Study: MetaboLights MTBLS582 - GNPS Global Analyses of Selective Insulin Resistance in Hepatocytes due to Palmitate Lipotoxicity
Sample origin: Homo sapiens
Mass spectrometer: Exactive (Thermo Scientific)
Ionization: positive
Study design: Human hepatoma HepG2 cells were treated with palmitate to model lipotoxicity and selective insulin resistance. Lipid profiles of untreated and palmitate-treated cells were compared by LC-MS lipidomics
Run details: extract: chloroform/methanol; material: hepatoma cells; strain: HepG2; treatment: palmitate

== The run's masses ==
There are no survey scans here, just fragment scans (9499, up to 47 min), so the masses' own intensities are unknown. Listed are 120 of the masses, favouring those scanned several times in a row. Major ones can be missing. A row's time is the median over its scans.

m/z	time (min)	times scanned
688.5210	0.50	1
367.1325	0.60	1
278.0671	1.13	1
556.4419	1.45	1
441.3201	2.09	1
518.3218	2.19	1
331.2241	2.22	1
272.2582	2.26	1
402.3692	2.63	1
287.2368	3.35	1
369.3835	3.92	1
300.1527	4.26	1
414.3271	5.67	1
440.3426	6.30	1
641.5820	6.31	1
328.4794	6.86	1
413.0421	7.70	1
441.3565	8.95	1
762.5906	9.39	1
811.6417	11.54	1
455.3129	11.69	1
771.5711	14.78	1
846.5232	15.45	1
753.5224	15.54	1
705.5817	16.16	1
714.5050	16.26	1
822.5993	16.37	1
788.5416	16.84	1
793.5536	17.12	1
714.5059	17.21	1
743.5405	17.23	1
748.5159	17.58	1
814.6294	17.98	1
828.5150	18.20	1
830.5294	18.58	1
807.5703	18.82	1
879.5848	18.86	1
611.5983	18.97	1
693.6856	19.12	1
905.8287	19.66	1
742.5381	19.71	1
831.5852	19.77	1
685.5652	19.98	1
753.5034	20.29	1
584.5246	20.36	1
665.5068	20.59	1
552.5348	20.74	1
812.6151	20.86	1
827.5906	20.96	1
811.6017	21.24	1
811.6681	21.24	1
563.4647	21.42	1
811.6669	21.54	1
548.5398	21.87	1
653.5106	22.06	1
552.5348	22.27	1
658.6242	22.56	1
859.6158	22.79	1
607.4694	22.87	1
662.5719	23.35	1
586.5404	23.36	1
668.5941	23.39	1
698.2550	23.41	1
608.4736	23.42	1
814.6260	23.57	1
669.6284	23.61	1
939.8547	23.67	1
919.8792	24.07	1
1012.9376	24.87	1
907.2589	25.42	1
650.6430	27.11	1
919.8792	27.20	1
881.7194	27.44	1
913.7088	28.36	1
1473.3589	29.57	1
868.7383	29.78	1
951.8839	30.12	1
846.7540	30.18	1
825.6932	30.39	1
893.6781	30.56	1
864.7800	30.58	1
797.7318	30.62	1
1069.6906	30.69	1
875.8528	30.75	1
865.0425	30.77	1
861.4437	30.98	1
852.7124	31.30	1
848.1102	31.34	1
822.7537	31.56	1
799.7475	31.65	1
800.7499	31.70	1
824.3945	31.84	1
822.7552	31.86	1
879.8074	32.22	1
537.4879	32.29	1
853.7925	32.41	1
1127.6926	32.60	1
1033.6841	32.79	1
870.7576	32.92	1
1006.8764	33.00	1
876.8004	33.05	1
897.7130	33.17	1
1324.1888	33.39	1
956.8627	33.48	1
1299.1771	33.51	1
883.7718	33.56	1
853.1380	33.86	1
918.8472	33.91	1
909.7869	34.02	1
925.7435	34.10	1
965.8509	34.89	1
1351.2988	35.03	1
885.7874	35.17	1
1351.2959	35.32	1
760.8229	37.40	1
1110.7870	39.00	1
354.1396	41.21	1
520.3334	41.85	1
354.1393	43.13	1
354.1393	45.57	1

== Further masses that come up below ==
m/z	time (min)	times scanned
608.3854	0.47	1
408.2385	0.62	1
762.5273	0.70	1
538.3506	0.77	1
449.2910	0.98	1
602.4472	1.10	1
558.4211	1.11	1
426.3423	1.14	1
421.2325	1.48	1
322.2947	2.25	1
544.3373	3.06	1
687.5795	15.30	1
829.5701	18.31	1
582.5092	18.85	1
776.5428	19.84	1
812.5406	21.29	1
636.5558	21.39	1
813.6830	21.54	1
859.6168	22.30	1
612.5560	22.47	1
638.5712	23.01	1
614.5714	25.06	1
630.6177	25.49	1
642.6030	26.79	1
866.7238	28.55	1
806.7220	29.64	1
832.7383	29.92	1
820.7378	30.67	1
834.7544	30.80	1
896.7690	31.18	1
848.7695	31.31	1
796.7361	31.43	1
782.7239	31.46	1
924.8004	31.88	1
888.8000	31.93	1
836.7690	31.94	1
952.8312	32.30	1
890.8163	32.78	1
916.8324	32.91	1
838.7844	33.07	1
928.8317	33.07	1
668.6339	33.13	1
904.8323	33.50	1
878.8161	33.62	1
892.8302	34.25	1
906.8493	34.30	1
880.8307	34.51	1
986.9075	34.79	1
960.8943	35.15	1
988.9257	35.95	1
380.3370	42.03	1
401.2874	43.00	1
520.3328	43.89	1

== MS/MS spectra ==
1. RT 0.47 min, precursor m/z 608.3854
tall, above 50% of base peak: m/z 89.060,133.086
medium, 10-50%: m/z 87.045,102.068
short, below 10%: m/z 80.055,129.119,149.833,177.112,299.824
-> Best structure, with high confidence: HO-PEG13-OH, OCCOCCOCCOCCOCCOCCOCCOCCOCCOCCOCCOCCOCCO (C26H54O14, [M+NH4]+). (p = 0.95). Likely class: Organooxygen compounds.
Candidates for C26H54O14 [M+NH4]+, with the chance of each:
- 95% HO-PEG13-OH, OCCOCCOCCOCCOCCOCCOCCOCCOCCOCCOCCOCCOCCO
- 5% other
Annotated peaks:
- m/z 87.045 C4H7O2+
- m/z 89.060 C4H9O2+ (*CCOCCO)
- m/z 133.086 C6H13O3+ (*CCOCCOCCO)

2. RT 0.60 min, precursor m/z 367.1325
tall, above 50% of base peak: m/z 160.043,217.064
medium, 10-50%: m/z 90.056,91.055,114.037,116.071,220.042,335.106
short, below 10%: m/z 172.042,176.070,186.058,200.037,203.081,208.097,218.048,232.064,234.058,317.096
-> Likely COC(=O)C(NC(=O)Cc1ccccc1)C1NC(C(=O)O)C(C)(C)S1 (C17H22N2O5S, [M+H]+). (p = 0.72). Likely class: Carboxylic acids and derivatives.
Candidates for C17H22N2O5S [M+H]+, with the chance of each:
- 72% COC(=O)C(NC(=O)Cc1ccccc1)C1NC(C(=O)O)C(C)(C)S1
- 28% other
Annotated peaks:
- m/z 90.056 C3H8NO2+
- m/z 91.055 C7H7+ benzyl/tropylium
- m/z 114.037 C5H8NS+
- m/z 116.071 C5H10NO2+
- m/z 160.043 C6H10NO2S+ (*C1NC(C(=O)O)C(C)(C)S1)
- m/z 172.042 C7H10NO2S+
- m/z 176.070 C10H10NO2+
- m/z 208.097 C11H14NO3+ (*C(NC(=O)Cc1ccccc1)C(=O)OC)
- m/z 217.064 C8H13N2O3S+

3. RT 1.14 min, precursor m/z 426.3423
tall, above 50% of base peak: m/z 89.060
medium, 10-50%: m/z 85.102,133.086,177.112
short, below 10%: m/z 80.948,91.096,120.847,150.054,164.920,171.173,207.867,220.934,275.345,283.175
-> [M+NH4]+ of C21H44O7; a weak lead is CCCCCCCCCOCCOCCOCCOCCOCCOCCO or something close to it. (p = 0.51). Likely class: Organooxygen compounds. This scan alone may not settle the call.
Candidates for C21H44O7 [M+NH4]+, with the chance of each:
- 33% CCCCCCCCCOCCOCCOCCOCCOCCOCCO
- 3% CC(C)CCCCCCOCCOCCOCCOCCOCCOCCO (in silico)
- 64% other
Annotated peaks:
- m/z 85.102 C6H13+
- m/z 89.060 C4H9O2+
- m/z 133.086 C6H13O3+

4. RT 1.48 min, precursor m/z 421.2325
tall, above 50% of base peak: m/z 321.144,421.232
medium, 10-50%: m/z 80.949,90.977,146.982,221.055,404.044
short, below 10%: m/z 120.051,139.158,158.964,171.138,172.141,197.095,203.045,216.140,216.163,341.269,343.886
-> Likely Tri(butoxyethyl)phosphate, CCCCOCCOP(=O)(OCCOCCCC)OCCOCCCC (C18H39O7P, [M+Na]+). (p = 0.83). Likely class: Organic phosphoric acids and derivatives.
Candidates for C18H39O7P [M+Na]+, with the chance of each:
- 83% Tri(butoxyethyl)phosphate, CCCCOCCOP(=O)(OCCOCCCC)OCCOCCCC
- 17% other
Annotated peaks:
- m/z 146.982 C2H5NaO4P+
- m/z 171.138 C10H19O2+
- m/z 203.045 C6H13NaO4P+
- m/z 321.144 C12H27NaO6P+
- m/z 421.232 C18H39NaO7P+ (precursor)

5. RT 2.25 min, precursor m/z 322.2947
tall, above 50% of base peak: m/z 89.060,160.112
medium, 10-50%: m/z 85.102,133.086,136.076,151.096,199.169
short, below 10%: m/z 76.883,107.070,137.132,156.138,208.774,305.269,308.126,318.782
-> [M+NH4]+ of C17H36O4; a weak lead is 2-[2-(2-undecoxyethoxy)ethoxy]ethanol, CCCCCCCCCCCOCCOCCOCCO or something close to it. (p = 0.65). Likely class: Organooxygen compounds.
Annotated peaks:
- m/z 85.102 C6H13+
- m/z 107.070 C4H11O3+
- m/z 151.096 C6H15O4+

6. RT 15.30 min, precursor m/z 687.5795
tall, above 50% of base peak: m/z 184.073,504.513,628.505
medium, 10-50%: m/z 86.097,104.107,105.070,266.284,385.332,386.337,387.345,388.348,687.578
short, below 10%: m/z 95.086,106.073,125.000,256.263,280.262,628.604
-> Likely the lipid SM 34:0;O2 (C39H81N2O6P, [M+H-H2O]+).

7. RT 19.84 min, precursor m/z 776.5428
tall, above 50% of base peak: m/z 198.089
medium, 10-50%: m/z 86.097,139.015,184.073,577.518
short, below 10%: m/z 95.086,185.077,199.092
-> [M+H]+ of PS 35:1, C41H78NO10P. (p = 0.92).
Annotated peaks:
- m/z 86.097 C5H12N+
- m/z 139.015 C3H8O4P+
- m/z 184.073 C5H15NO4P+
- m/z 198.089 C6H17NO4P+

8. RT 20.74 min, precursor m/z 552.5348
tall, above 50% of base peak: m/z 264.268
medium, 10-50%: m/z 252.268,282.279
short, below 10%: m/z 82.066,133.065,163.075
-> Cer 18:1;O2/17:0, C35H69NO3, [M+H]+; ceramide by its class-specific fragments. Double-bond positions are not determined.

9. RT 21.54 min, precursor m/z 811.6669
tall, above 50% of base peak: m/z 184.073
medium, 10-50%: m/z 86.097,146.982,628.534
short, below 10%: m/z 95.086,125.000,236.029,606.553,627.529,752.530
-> [M+H]+ of SM 42:3;O2, C47H91N2O6P. (p = 0.95).
Annotated peaks:
- m/z 86.097 C5H12N+
- m/z 125.000 C2H6O4P+
- m/z 184.073 C5H15NO4P+

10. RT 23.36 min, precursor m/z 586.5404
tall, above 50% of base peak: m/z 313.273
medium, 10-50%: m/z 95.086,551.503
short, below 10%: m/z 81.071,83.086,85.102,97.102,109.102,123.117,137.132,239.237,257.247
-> Fragments are those of a diacylglycerol. Mass fits DG 16:0_16:0, C35H68O5, as [M+NH4]+.
Annotated peaks:
- m/z 81.071 C6H9+
- m/z 83.086 C6H11+
- m/z 85.102 C6H13+
- m/z 95.086 C7H11+
- m/z 97.102 C7H13+
- m/z 109.102 C8H13+
- m/z 123.117 C9H15+

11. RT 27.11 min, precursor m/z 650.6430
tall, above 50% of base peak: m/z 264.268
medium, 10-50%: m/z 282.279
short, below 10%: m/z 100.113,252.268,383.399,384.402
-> The fragments point to ceramide: Cer 18:1;O2/24:0, C42H83NO3, [M+H]+.
Annotated peaks:
- m/z 100.113 C6H14N+

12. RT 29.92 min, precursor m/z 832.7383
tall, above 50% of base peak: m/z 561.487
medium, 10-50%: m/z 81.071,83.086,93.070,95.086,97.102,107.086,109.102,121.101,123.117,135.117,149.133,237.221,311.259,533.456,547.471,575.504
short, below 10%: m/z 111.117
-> [M+NH4]+ of TG 49:3, C52H94O6 (rule-based lipid annotation). Only the total of carbons and double bonds is known.
Annotated peaks:
- m/z 81.071 C6H9+
- m/z 83.086 C6H11+
- m/z 93.070 C7H9+
- m/z 95.086 C7H11+
- m/z 97.102 C7H13+
- m/z 107.086 C8H11+
- m/z 109.102 C8H13+
- m/z 111.117 C8H15+
- m/z 121.101 C9H13+
- m/z 123.117 C9H15+
- m/z 135.117 C10H15+
- m/z 149.133 C11H17+
- m/z 311.259 C19H35O3+
- m/z 575.504 C37H67O4+

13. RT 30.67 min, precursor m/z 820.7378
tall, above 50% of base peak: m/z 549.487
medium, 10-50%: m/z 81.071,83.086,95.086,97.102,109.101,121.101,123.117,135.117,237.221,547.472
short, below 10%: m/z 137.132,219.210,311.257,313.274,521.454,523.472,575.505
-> [M+NH4]+ of TG 48:2, C51H94O6 (rule-based lipid annotation). Sum composition; the individual chains are not resolved.
Annotated peaks:
- m/z 81.071 C6H9+
- m/z 83.086 C6H11+
- m/z 95.086 C7H11+
- m/z 97.102 C7H13+
- m/z 109.101 C8H13+
- m/z 121.101 C9H13+
- m/z 123.117 C9H15+
- m/z 135.117 C10H15+
- m/z 137.132 C10H17+
- m/z 313.274 C19H37O3+
- m/z 575.505 C37H67O4+

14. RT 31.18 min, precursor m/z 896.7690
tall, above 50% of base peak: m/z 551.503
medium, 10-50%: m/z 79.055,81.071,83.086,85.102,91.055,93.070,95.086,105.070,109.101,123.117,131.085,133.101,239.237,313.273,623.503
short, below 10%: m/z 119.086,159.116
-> [M+NH4]+ of TG 54:6, C57H98O6 (rule-based lipid annotation). Only the total of carbons and double bonds is known.
Annotated peaks:
- m/z 79.055 C6H7+
- m/z 81.071 C6H9+
- m/z 83.086 C6H11+
- m/z 85.102 C6H13+
- m/z 91.055 C7H7+
- m/z 93.070 C7H9+
- m/z 95.086 C7H11+
- m/z 105.070 C8H9+
- m/z 109.101 C8H13+
- m/z 119.086 C9H11+
- m/z 123.117 C9H15+
- m/z 131.085 C10H11+
- m/z 133.101 C10H13+
- m/z 159.116 C12H15+

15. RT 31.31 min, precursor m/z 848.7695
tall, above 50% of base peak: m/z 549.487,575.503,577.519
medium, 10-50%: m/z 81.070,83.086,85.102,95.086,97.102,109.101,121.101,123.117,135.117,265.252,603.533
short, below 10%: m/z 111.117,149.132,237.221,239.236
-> triacylglycerol; TG 50:2; C53H98O6; [M+NH4]+. Only the total of carbons and double bonds is known.
Annotated peaks:
- m/z 81.070 C6H9+
- m/z 83.086 C6H11+
- m/z 85.102 C6H13+
- m/z 95.086 C7H11+
- m/z 97.102 C7H13+
- m/z 109.101 C8H13+
- m/z 111.117 C8H15+
- m/z 121.101 C9H13+
- m/z 123.117 C9H15+
- m/z 135.117 C10H15+
- m/z 149.132 C11H17+

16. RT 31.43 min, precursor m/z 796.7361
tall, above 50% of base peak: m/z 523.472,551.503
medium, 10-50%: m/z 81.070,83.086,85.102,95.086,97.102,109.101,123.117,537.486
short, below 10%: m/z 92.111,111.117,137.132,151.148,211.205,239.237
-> Level 3: TG 46:0 | C49H94O6 | [M+NH4]+. Sum composition; the individual chains are not resolved.
Annotated peaks:
- m/z 81.070 C6H9+
- m/z 83.086 C6H11+
- m/z 85.102 C6H13+
- m/z 95.086 C7H11+
- m/z 97.102 C7H13+
- m/z 109.101 C8H13+
- m/z 111.117 C8H15+
- m/z 123.117 C9H15+
- m/z 137.132 C10H17+

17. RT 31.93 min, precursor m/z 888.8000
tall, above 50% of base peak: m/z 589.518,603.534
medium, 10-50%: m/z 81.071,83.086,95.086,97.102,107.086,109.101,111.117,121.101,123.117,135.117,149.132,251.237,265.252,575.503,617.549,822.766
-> Lipid: TG 53:3 (C56H102O6, [M+NH4]+). Only the total of carbons and double bonds is known.
Annotated peaks:
- m/z 81.071 C6H9+
- m/z 83.086 C6H11+
- m/z 95.086 C7H11+
- m/z 97.102 C7H13+
- m/z 107.086 C8H11+
- m/z 109.101 C8H13+
- m/z 111.117 C8H15+
- m/z 121.101 C9H13+
- m/z 123.117 C9H15+
- m/z 135.117 C10H15+
- m/z 149.132 C11H17+
- m/z 251.237 C17H31O+

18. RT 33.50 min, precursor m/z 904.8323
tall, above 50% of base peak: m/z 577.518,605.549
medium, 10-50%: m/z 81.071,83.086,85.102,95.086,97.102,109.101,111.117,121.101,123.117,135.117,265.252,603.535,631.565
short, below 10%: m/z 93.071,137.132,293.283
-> [M+NH4]+ of TG 54:2, C57H106O6 (rule-based lipid annotation).
Annotated peaks:
- m/z 81.071 C6H9+
- m/z 83.086 C6H11+
- m/z 85.102 C6H13+
- m/z 93.071 C7H9+
- m/z 95.086 C7H11+
- m/z 97.102 C7H13+
- m/z 109.101 C8H13+
- m/z 111.117 C8H15+
- m/z 121.101 C9H13+
- m/z 123.117 C9H15+
- m/z 135.117 C10H15+
- m/z 137.132 C10H17+
- m/z 603.535 C39H71O4+

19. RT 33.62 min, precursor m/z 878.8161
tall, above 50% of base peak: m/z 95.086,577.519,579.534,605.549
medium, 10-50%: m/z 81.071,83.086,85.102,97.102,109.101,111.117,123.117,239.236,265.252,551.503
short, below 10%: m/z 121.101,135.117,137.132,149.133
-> Lipid: TG 52:1 (C55H104O6, [M+NH4]+).
Annotated peaks:
- m/z 81.071 C6H9+
- m/z 83.086 C6H11+
- m/z 85.102 C6H13+
- m/z 95.086 C7H11+
- m/z 97.102 C7H13+
- m/z 109.101 C8H13+
- m/z 111.117 C8H15+
- m/z 121.101 C9H13+
- m/z 123.117 C9H15+
- m/z 135.117 C10H15+
- m/z 137.132 C10H17+

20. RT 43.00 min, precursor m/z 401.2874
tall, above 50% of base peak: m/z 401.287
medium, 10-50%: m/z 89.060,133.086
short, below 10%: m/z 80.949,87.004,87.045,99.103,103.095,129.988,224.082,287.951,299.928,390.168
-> [M+Na]+ of C20H42O6; a weak lead is 2-[2-[2-[2-(2-decoxyethoxy)ethoxy]ethoxy]ethoxy]ethanol, CCCCCCCCCCOCCOCCOCCOCCOCCO or something close to it. (p = 0.58). Likely class: Organooxygen compounds. Another ion of the same compound would help confirm this.
Annotated peaks:
- m/z 87.045 C4H7O2+
- m/z 89.060 C4H9O2+
- m/z 133.086 C6H13O3+
- m/z 401.287 C20H42NaO6+ (precursor)

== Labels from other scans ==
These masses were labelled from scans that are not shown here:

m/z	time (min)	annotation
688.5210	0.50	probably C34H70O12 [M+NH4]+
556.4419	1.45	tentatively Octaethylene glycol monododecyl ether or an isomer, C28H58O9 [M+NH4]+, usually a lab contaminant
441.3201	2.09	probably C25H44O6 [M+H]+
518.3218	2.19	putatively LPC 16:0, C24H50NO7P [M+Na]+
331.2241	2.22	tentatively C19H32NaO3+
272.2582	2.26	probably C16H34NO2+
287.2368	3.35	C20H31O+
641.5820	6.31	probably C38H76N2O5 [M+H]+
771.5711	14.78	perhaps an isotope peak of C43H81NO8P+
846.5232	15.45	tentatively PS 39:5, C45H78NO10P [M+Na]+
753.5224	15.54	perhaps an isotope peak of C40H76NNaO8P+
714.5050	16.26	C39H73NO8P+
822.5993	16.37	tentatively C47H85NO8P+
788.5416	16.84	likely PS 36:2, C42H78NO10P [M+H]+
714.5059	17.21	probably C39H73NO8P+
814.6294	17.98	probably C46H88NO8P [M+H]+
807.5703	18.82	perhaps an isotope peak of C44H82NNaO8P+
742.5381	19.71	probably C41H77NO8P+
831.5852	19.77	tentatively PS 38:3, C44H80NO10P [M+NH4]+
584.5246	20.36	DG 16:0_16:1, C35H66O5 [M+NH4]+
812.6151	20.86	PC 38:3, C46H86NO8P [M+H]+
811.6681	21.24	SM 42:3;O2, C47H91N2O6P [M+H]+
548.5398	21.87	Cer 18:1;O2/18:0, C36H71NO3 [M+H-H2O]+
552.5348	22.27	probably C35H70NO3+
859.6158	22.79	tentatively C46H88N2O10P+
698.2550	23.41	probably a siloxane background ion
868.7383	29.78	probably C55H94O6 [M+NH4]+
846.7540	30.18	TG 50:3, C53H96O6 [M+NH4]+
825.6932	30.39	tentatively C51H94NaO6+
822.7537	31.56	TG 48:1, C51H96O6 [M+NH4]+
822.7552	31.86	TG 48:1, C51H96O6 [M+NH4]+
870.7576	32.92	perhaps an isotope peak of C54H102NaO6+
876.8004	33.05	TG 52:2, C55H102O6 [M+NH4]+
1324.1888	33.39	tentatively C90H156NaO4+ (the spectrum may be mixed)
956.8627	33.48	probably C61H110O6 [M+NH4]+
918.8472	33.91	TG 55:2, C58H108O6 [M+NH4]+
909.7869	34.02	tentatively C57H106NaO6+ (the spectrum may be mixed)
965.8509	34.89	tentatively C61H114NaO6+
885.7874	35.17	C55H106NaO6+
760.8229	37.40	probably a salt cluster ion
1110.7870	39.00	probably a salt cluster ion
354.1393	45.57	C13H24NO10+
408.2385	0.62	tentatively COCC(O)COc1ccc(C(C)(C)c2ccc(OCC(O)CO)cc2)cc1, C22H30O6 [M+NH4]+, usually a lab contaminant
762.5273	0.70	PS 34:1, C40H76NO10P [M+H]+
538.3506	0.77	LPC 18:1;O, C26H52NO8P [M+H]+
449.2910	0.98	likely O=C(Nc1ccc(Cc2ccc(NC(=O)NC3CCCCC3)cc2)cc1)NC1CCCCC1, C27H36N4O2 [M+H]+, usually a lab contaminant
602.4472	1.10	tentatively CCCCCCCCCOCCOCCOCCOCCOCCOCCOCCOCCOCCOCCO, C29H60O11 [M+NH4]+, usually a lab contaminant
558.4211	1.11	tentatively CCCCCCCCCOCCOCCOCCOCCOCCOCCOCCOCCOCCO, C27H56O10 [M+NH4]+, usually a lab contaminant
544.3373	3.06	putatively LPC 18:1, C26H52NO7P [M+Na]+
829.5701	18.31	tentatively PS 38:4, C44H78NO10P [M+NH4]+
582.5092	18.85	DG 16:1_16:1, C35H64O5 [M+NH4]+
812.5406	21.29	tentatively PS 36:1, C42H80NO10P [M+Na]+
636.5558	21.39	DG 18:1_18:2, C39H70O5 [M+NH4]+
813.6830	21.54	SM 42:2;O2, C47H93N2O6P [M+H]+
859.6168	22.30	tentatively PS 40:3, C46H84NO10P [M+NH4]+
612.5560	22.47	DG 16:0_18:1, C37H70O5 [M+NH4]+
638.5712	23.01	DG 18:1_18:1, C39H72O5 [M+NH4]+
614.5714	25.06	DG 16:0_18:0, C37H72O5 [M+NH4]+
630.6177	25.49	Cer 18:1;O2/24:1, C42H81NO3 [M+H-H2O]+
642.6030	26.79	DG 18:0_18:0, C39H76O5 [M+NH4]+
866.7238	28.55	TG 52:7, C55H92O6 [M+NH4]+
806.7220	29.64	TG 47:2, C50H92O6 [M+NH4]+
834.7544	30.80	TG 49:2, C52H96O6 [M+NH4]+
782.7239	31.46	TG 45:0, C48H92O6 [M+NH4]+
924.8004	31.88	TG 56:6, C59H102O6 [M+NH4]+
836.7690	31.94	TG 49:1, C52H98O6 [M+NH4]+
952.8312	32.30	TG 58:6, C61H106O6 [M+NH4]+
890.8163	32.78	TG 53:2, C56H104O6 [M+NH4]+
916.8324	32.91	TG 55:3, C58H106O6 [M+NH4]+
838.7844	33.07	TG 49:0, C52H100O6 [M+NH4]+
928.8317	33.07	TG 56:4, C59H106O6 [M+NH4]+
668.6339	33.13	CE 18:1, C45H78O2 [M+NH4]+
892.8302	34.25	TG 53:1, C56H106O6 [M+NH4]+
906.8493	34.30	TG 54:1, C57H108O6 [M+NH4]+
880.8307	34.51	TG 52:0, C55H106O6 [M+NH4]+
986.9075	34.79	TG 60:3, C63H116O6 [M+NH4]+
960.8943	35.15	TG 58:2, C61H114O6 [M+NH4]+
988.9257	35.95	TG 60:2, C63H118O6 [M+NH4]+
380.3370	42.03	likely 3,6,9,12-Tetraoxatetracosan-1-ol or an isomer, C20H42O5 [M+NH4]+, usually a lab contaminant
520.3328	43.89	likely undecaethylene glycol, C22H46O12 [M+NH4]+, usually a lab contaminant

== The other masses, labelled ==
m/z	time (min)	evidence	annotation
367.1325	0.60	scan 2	likely COC(=O)C(NC(=O)Cc1ccccc1)C1NC(C(=O)O)C(C)(C)S1, C17H22N2O5S [M+H]+
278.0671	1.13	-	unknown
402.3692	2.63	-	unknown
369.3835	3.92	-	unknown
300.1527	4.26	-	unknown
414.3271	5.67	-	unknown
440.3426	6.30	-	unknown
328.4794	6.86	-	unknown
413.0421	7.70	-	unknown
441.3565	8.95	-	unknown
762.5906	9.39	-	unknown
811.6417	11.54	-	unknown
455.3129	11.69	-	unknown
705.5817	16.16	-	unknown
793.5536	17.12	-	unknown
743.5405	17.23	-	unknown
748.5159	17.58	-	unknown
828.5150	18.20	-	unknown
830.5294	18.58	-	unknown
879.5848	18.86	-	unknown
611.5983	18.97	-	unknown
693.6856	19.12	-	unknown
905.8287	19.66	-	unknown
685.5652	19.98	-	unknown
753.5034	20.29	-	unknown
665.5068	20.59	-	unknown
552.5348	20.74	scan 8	Cer 18:1;O2/17:0, C35H69NO3 [M+H]+
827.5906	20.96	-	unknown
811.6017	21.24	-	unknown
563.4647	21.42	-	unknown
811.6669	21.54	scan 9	SM 42:3;O2, C47H91N2O6P [M+H]+
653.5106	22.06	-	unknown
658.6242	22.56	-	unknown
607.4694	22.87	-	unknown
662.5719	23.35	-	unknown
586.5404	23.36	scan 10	DG 16:0_16:0, C35H68O5 [M+NH4]+
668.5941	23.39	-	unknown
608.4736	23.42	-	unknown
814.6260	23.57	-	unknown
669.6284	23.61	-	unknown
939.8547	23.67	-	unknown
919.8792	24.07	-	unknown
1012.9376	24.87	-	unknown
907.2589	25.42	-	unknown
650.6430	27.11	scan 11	Cer 18:1;O2/24:0, C42H83NO3 [M+H]+
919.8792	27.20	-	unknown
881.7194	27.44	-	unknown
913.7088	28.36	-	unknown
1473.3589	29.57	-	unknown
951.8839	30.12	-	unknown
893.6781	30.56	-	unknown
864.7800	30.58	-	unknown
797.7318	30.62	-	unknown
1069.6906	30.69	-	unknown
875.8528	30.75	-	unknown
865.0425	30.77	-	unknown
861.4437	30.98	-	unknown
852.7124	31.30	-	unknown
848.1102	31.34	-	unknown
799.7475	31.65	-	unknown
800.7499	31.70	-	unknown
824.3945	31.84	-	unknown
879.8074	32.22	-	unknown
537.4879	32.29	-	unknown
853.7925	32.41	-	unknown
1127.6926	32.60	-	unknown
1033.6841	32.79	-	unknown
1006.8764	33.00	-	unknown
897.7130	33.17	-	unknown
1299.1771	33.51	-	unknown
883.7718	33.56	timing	probably [M+Na]+ of the molecule that gives 878.8161 (TG 52:1)
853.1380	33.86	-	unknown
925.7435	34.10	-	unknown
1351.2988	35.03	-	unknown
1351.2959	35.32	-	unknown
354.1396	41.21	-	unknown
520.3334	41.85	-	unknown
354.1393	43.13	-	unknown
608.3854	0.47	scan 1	HO-PEG13-OH, C26H54O14 [M+NH4]+, usually a lab contaminant
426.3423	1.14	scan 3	tentatively CCCCCCCCCOCCOCCOCCOCCOCCOCCO or an isomer, C21H44O7 [M+NH4]+, usually a lab contaminant
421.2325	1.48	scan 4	likely Tri(butoxyethyl)phosphate, C18H39O7P [M+Na]+, usually a lab contaminant
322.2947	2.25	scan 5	tentatively 2-[2-(2-undecoxyethoxy)ethoxy]ethanol or an isomer, C17H36O4 [M+NH4]+, usually a lab contaminant
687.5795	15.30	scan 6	likely SM 34:0;O2, C39H81N2O6P [M+H-H2O]+
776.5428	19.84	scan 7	PS 35:1, C41H78NO10P [M+H]+
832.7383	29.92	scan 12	TG 49:3, C52H94O6 [M+NH4]+
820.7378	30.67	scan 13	TG 48:2, C51H94O6 [M+NH4]+
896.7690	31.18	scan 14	TG 54:6, C57H98O6 [M+NH4]+
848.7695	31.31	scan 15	TG 50:2, C53H98O6 [M+NH4]+
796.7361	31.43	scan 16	TG 46:0, C49H94O6 [M+NH4]+
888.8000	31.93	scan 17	TG 53:3, C56H102O6 [M+NH4]+
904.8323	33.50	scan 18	TG 54:2, C57H106O6 [M+NH4]+
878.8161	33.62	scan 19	TG 52:1, C55H104O6 [M+NH4]+
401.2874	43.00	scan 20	tentatively 2-[2-[2-[2-(2-decoxyethoxy)ethoxy]ethoxy]ethoxy]ethanol or an isomer, C20H42O6 [M+Na]+, usually a lab contaminant

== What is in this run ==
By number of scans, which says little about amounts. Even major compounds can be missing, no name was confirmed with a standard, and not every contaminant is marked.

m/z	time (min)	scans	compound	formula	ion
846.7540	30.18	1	TG 50:3	C53H96O6	[M+NH4]+
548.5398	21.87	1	Cer 18:1;O2/18:0	C36H71NO3	[M+H-H2O]+
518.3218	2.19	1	putatively LPC 16:0	C24H50NO7P	[M+Na]+
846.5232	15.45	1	tentatively PS 39:5	C45H78NO10P	[M+Na]+
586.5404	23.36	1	DG 16:0_16:0	C35H68O5	[M+NH4]+
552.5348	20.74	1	Cer 18:1;O2/17:0	C35H69NO3	[M+H]+
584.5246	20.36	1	DG 16:0_16:1	C35H66O5	[M+NH4]+
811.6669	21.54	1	SM 42:3;O2	C47H91N2O6P	[M+H]+
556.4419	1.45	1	tentatively Octaethylene glycol monododecyl ether or an isomer, usually a lab contaminant	C28H58O9	[M+NH4]+
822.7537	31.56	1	TG 48:1	C51H96O6	[M+NH4]+
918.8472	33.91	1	TG 55:2	C58H108O6	[M+NH4]+
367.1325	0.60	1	likely COC(=O)C(NC(=O)Cc1ccccc1)C1NC(C(=O)O)C(C)(C)S1	C17H22N2O5S	[M+H]+
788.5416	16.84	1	likely PS 36:2	C42H78NO10P	[M+H]+
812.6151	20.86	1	PC 38:3	C46H86NO8P	[M+H]+
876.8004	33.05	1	TG 52:2	C55H102O6	[M+NH4]+
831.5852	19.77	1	tentatively PS 38:3	C44H80NO10P	[M+NH4]+
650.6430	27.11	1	Cer 18:1;O2/24:0	C42H83NO3	[M+H]+
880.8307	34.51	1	TG 52:0	C55H106O6	[M+NH4]+
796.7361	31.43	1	TG 46:0	C49H94O6	[M+NH4]+
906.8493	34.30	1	TG 54:1	C57H108O6	[M+NH4]+
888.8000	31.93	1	TG 53:3	C56H102O6	[M+NH4]+
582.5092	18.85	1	DG 16:1_16:1	C35H64O5	[M+NH4]+
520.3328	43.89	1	likely undecaethylene glycol, usually a lab contaminant	C22H46O12	[M+NH4]+
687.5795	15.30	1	likely SM 34:0;O2	C39H81N2O6P	[M+H-H2O]+
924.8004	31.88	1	TG 56:6	C59H102O6	[M+NH4]+
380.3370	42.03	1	likely 3,6,9,12-Tetraoxatetracosan-1-ol or an isomer, usually a lab contaminant	C20H42O5	[M+NH4]+
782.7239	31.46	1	TG 45:0	C48H92O6	[M+NH4]+
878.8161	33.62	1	TG 52:1	C55H104O6	[M+NH4]+
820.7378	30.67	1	TG 48:2	C51H94O6	[M+NH4]+
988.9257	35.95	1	TG 60:2	C63H118O6	[M+NH4]+
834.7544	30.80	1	TG 49:2	C52H96O6	[M+NH4]+
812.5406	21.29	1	tentatively PS 36:1	C42H80NO10P	[M+Na]+
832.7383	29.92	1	TG 49:3	C52H94O6	[M+NH4]+
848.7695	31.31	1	TG 50:2	C53H98O6	[M+NH4]+
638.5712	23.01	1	DG 18:1_18:1	C39H72O5	[M+NH4]+
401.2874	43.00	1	tentatively 2-[2-[2-[2-(2-decoxyethoxy)ethoxy]ethoxy]ethoxy]ethanol or an isomer, usually a lab contaminant	C20H42O6	[M+Na]+
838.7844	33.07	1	TG 49:0	C52H100O6	[M+NH4]+
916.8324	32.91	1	TG 55:3	C58H106O6	[M+NH4]+
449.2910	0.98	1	likely O=C(Nc1ccc(Cc2ccc(NC(=O)NC3CCCCC3)cc2)cc1)NC1CCCCC1, usually a lab contaminant	C27H36N4O2	[M+H]+
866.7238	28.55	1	TG 52:7	C55H92O6	[M+NH4]+
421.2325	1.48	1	likely Tri(butoxyethyl)phosphate, usually a lab contaminant	C18H39O7P	[M+Na]+
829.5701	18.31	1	tentatively PS 38:4	C44H78NO10P	[M+NH4]+
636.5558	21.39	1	DG 18:1_18:2	C39H70O5	[M+NH4]+
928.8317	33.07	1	TG 56:4	C59H106O6	[M+NH4]+
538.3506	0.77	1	LPC 18:1;O	C26H52NO8P	[M+H]+
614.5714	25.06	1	DG 16:0_18:0	C37H72O5	[M+NH4]+
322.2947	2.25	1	tentatively 2-[2-(2-undecoxyethoxy)ethoxy]ethanol or an isomer, usually a lab contaminant	C17H36O4	[M+NH4]+
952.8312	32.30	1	TG 58:6	C61H106O6	[M+NH4]+
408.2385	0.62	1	tentatively COCC(O)COc1ccc(C(C)(C)c2ccc(OCC(O)CO)cc2)cc1, usually a lab contaminant	C22H30O6	[M+NH4]+
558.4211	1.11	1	tentatively CCCCCCCCCOCCOCCOCCOCCOCCOCCOCCOCCOCCO, usually a lab contaminant	C27H56O10	[M+NH4]+
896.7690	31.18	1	TG 54:6	C57H98O6	[M+NH4]+
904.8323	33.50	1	TG 54:2	C57H106O6	[M+NH4]+
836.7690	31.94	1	TG 49:1	C52H98O6	[M+NH4]+
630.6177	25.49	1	Cer 18:1;O2/24:1	C42H81NO3	[M+H-H2O]+
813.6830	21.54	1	SM 42:2;O2	C47H93N2O6P	[M+H]+
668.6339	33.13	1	CE 18:1	C45H78O2	[M+NH4]+
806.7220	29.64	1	TG 47:2	C50H92O6	[M+NH4]+
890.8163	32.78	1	TG 53:2	C56H104O6	[M+NH4]+
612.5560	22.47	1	DG 16:0_18:1	C37H70O5	[M+NH4]+
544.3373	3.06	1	putatively LPC 18:1	C26H52NO7P	[M+Na]+
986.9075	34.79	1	TG 60:3	C63H116O6	[M+NH4]+
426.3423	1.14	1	tentatively CCCCCCCCCOCCOCCOCCOCCOCCOCCO or an isomer, usually a lab contaminant	C21H44O7	[M+NH4]+
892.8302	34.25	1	TG 53:1	C56H106O6	[M+NH4]+
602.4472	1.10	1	tentatively CCCCCCCCCOCCOCCOCCOCCOCCOCCOCCOCCOCCOCCO, usually a lab contaminant	C29H60O11	[M+NH4]+
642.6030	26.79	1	DG 18:0_18:0	C39H76O5	[M+NH4]+
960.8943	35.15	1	TG 58:2	C61H114O6	[M+NH4]+
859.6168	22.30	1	tentatively PS 40:3	C46H84NO10P	[M+NH4]+
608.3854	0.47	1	HO-PEG13-OH, usually a lab contaminant	C26H54O14	[M+NH4]+
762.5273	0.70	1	PS 34:1	C40H76NO10P	[M+H]+
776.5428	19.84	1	PS 35:1	C41H78NO10P	[M+H]+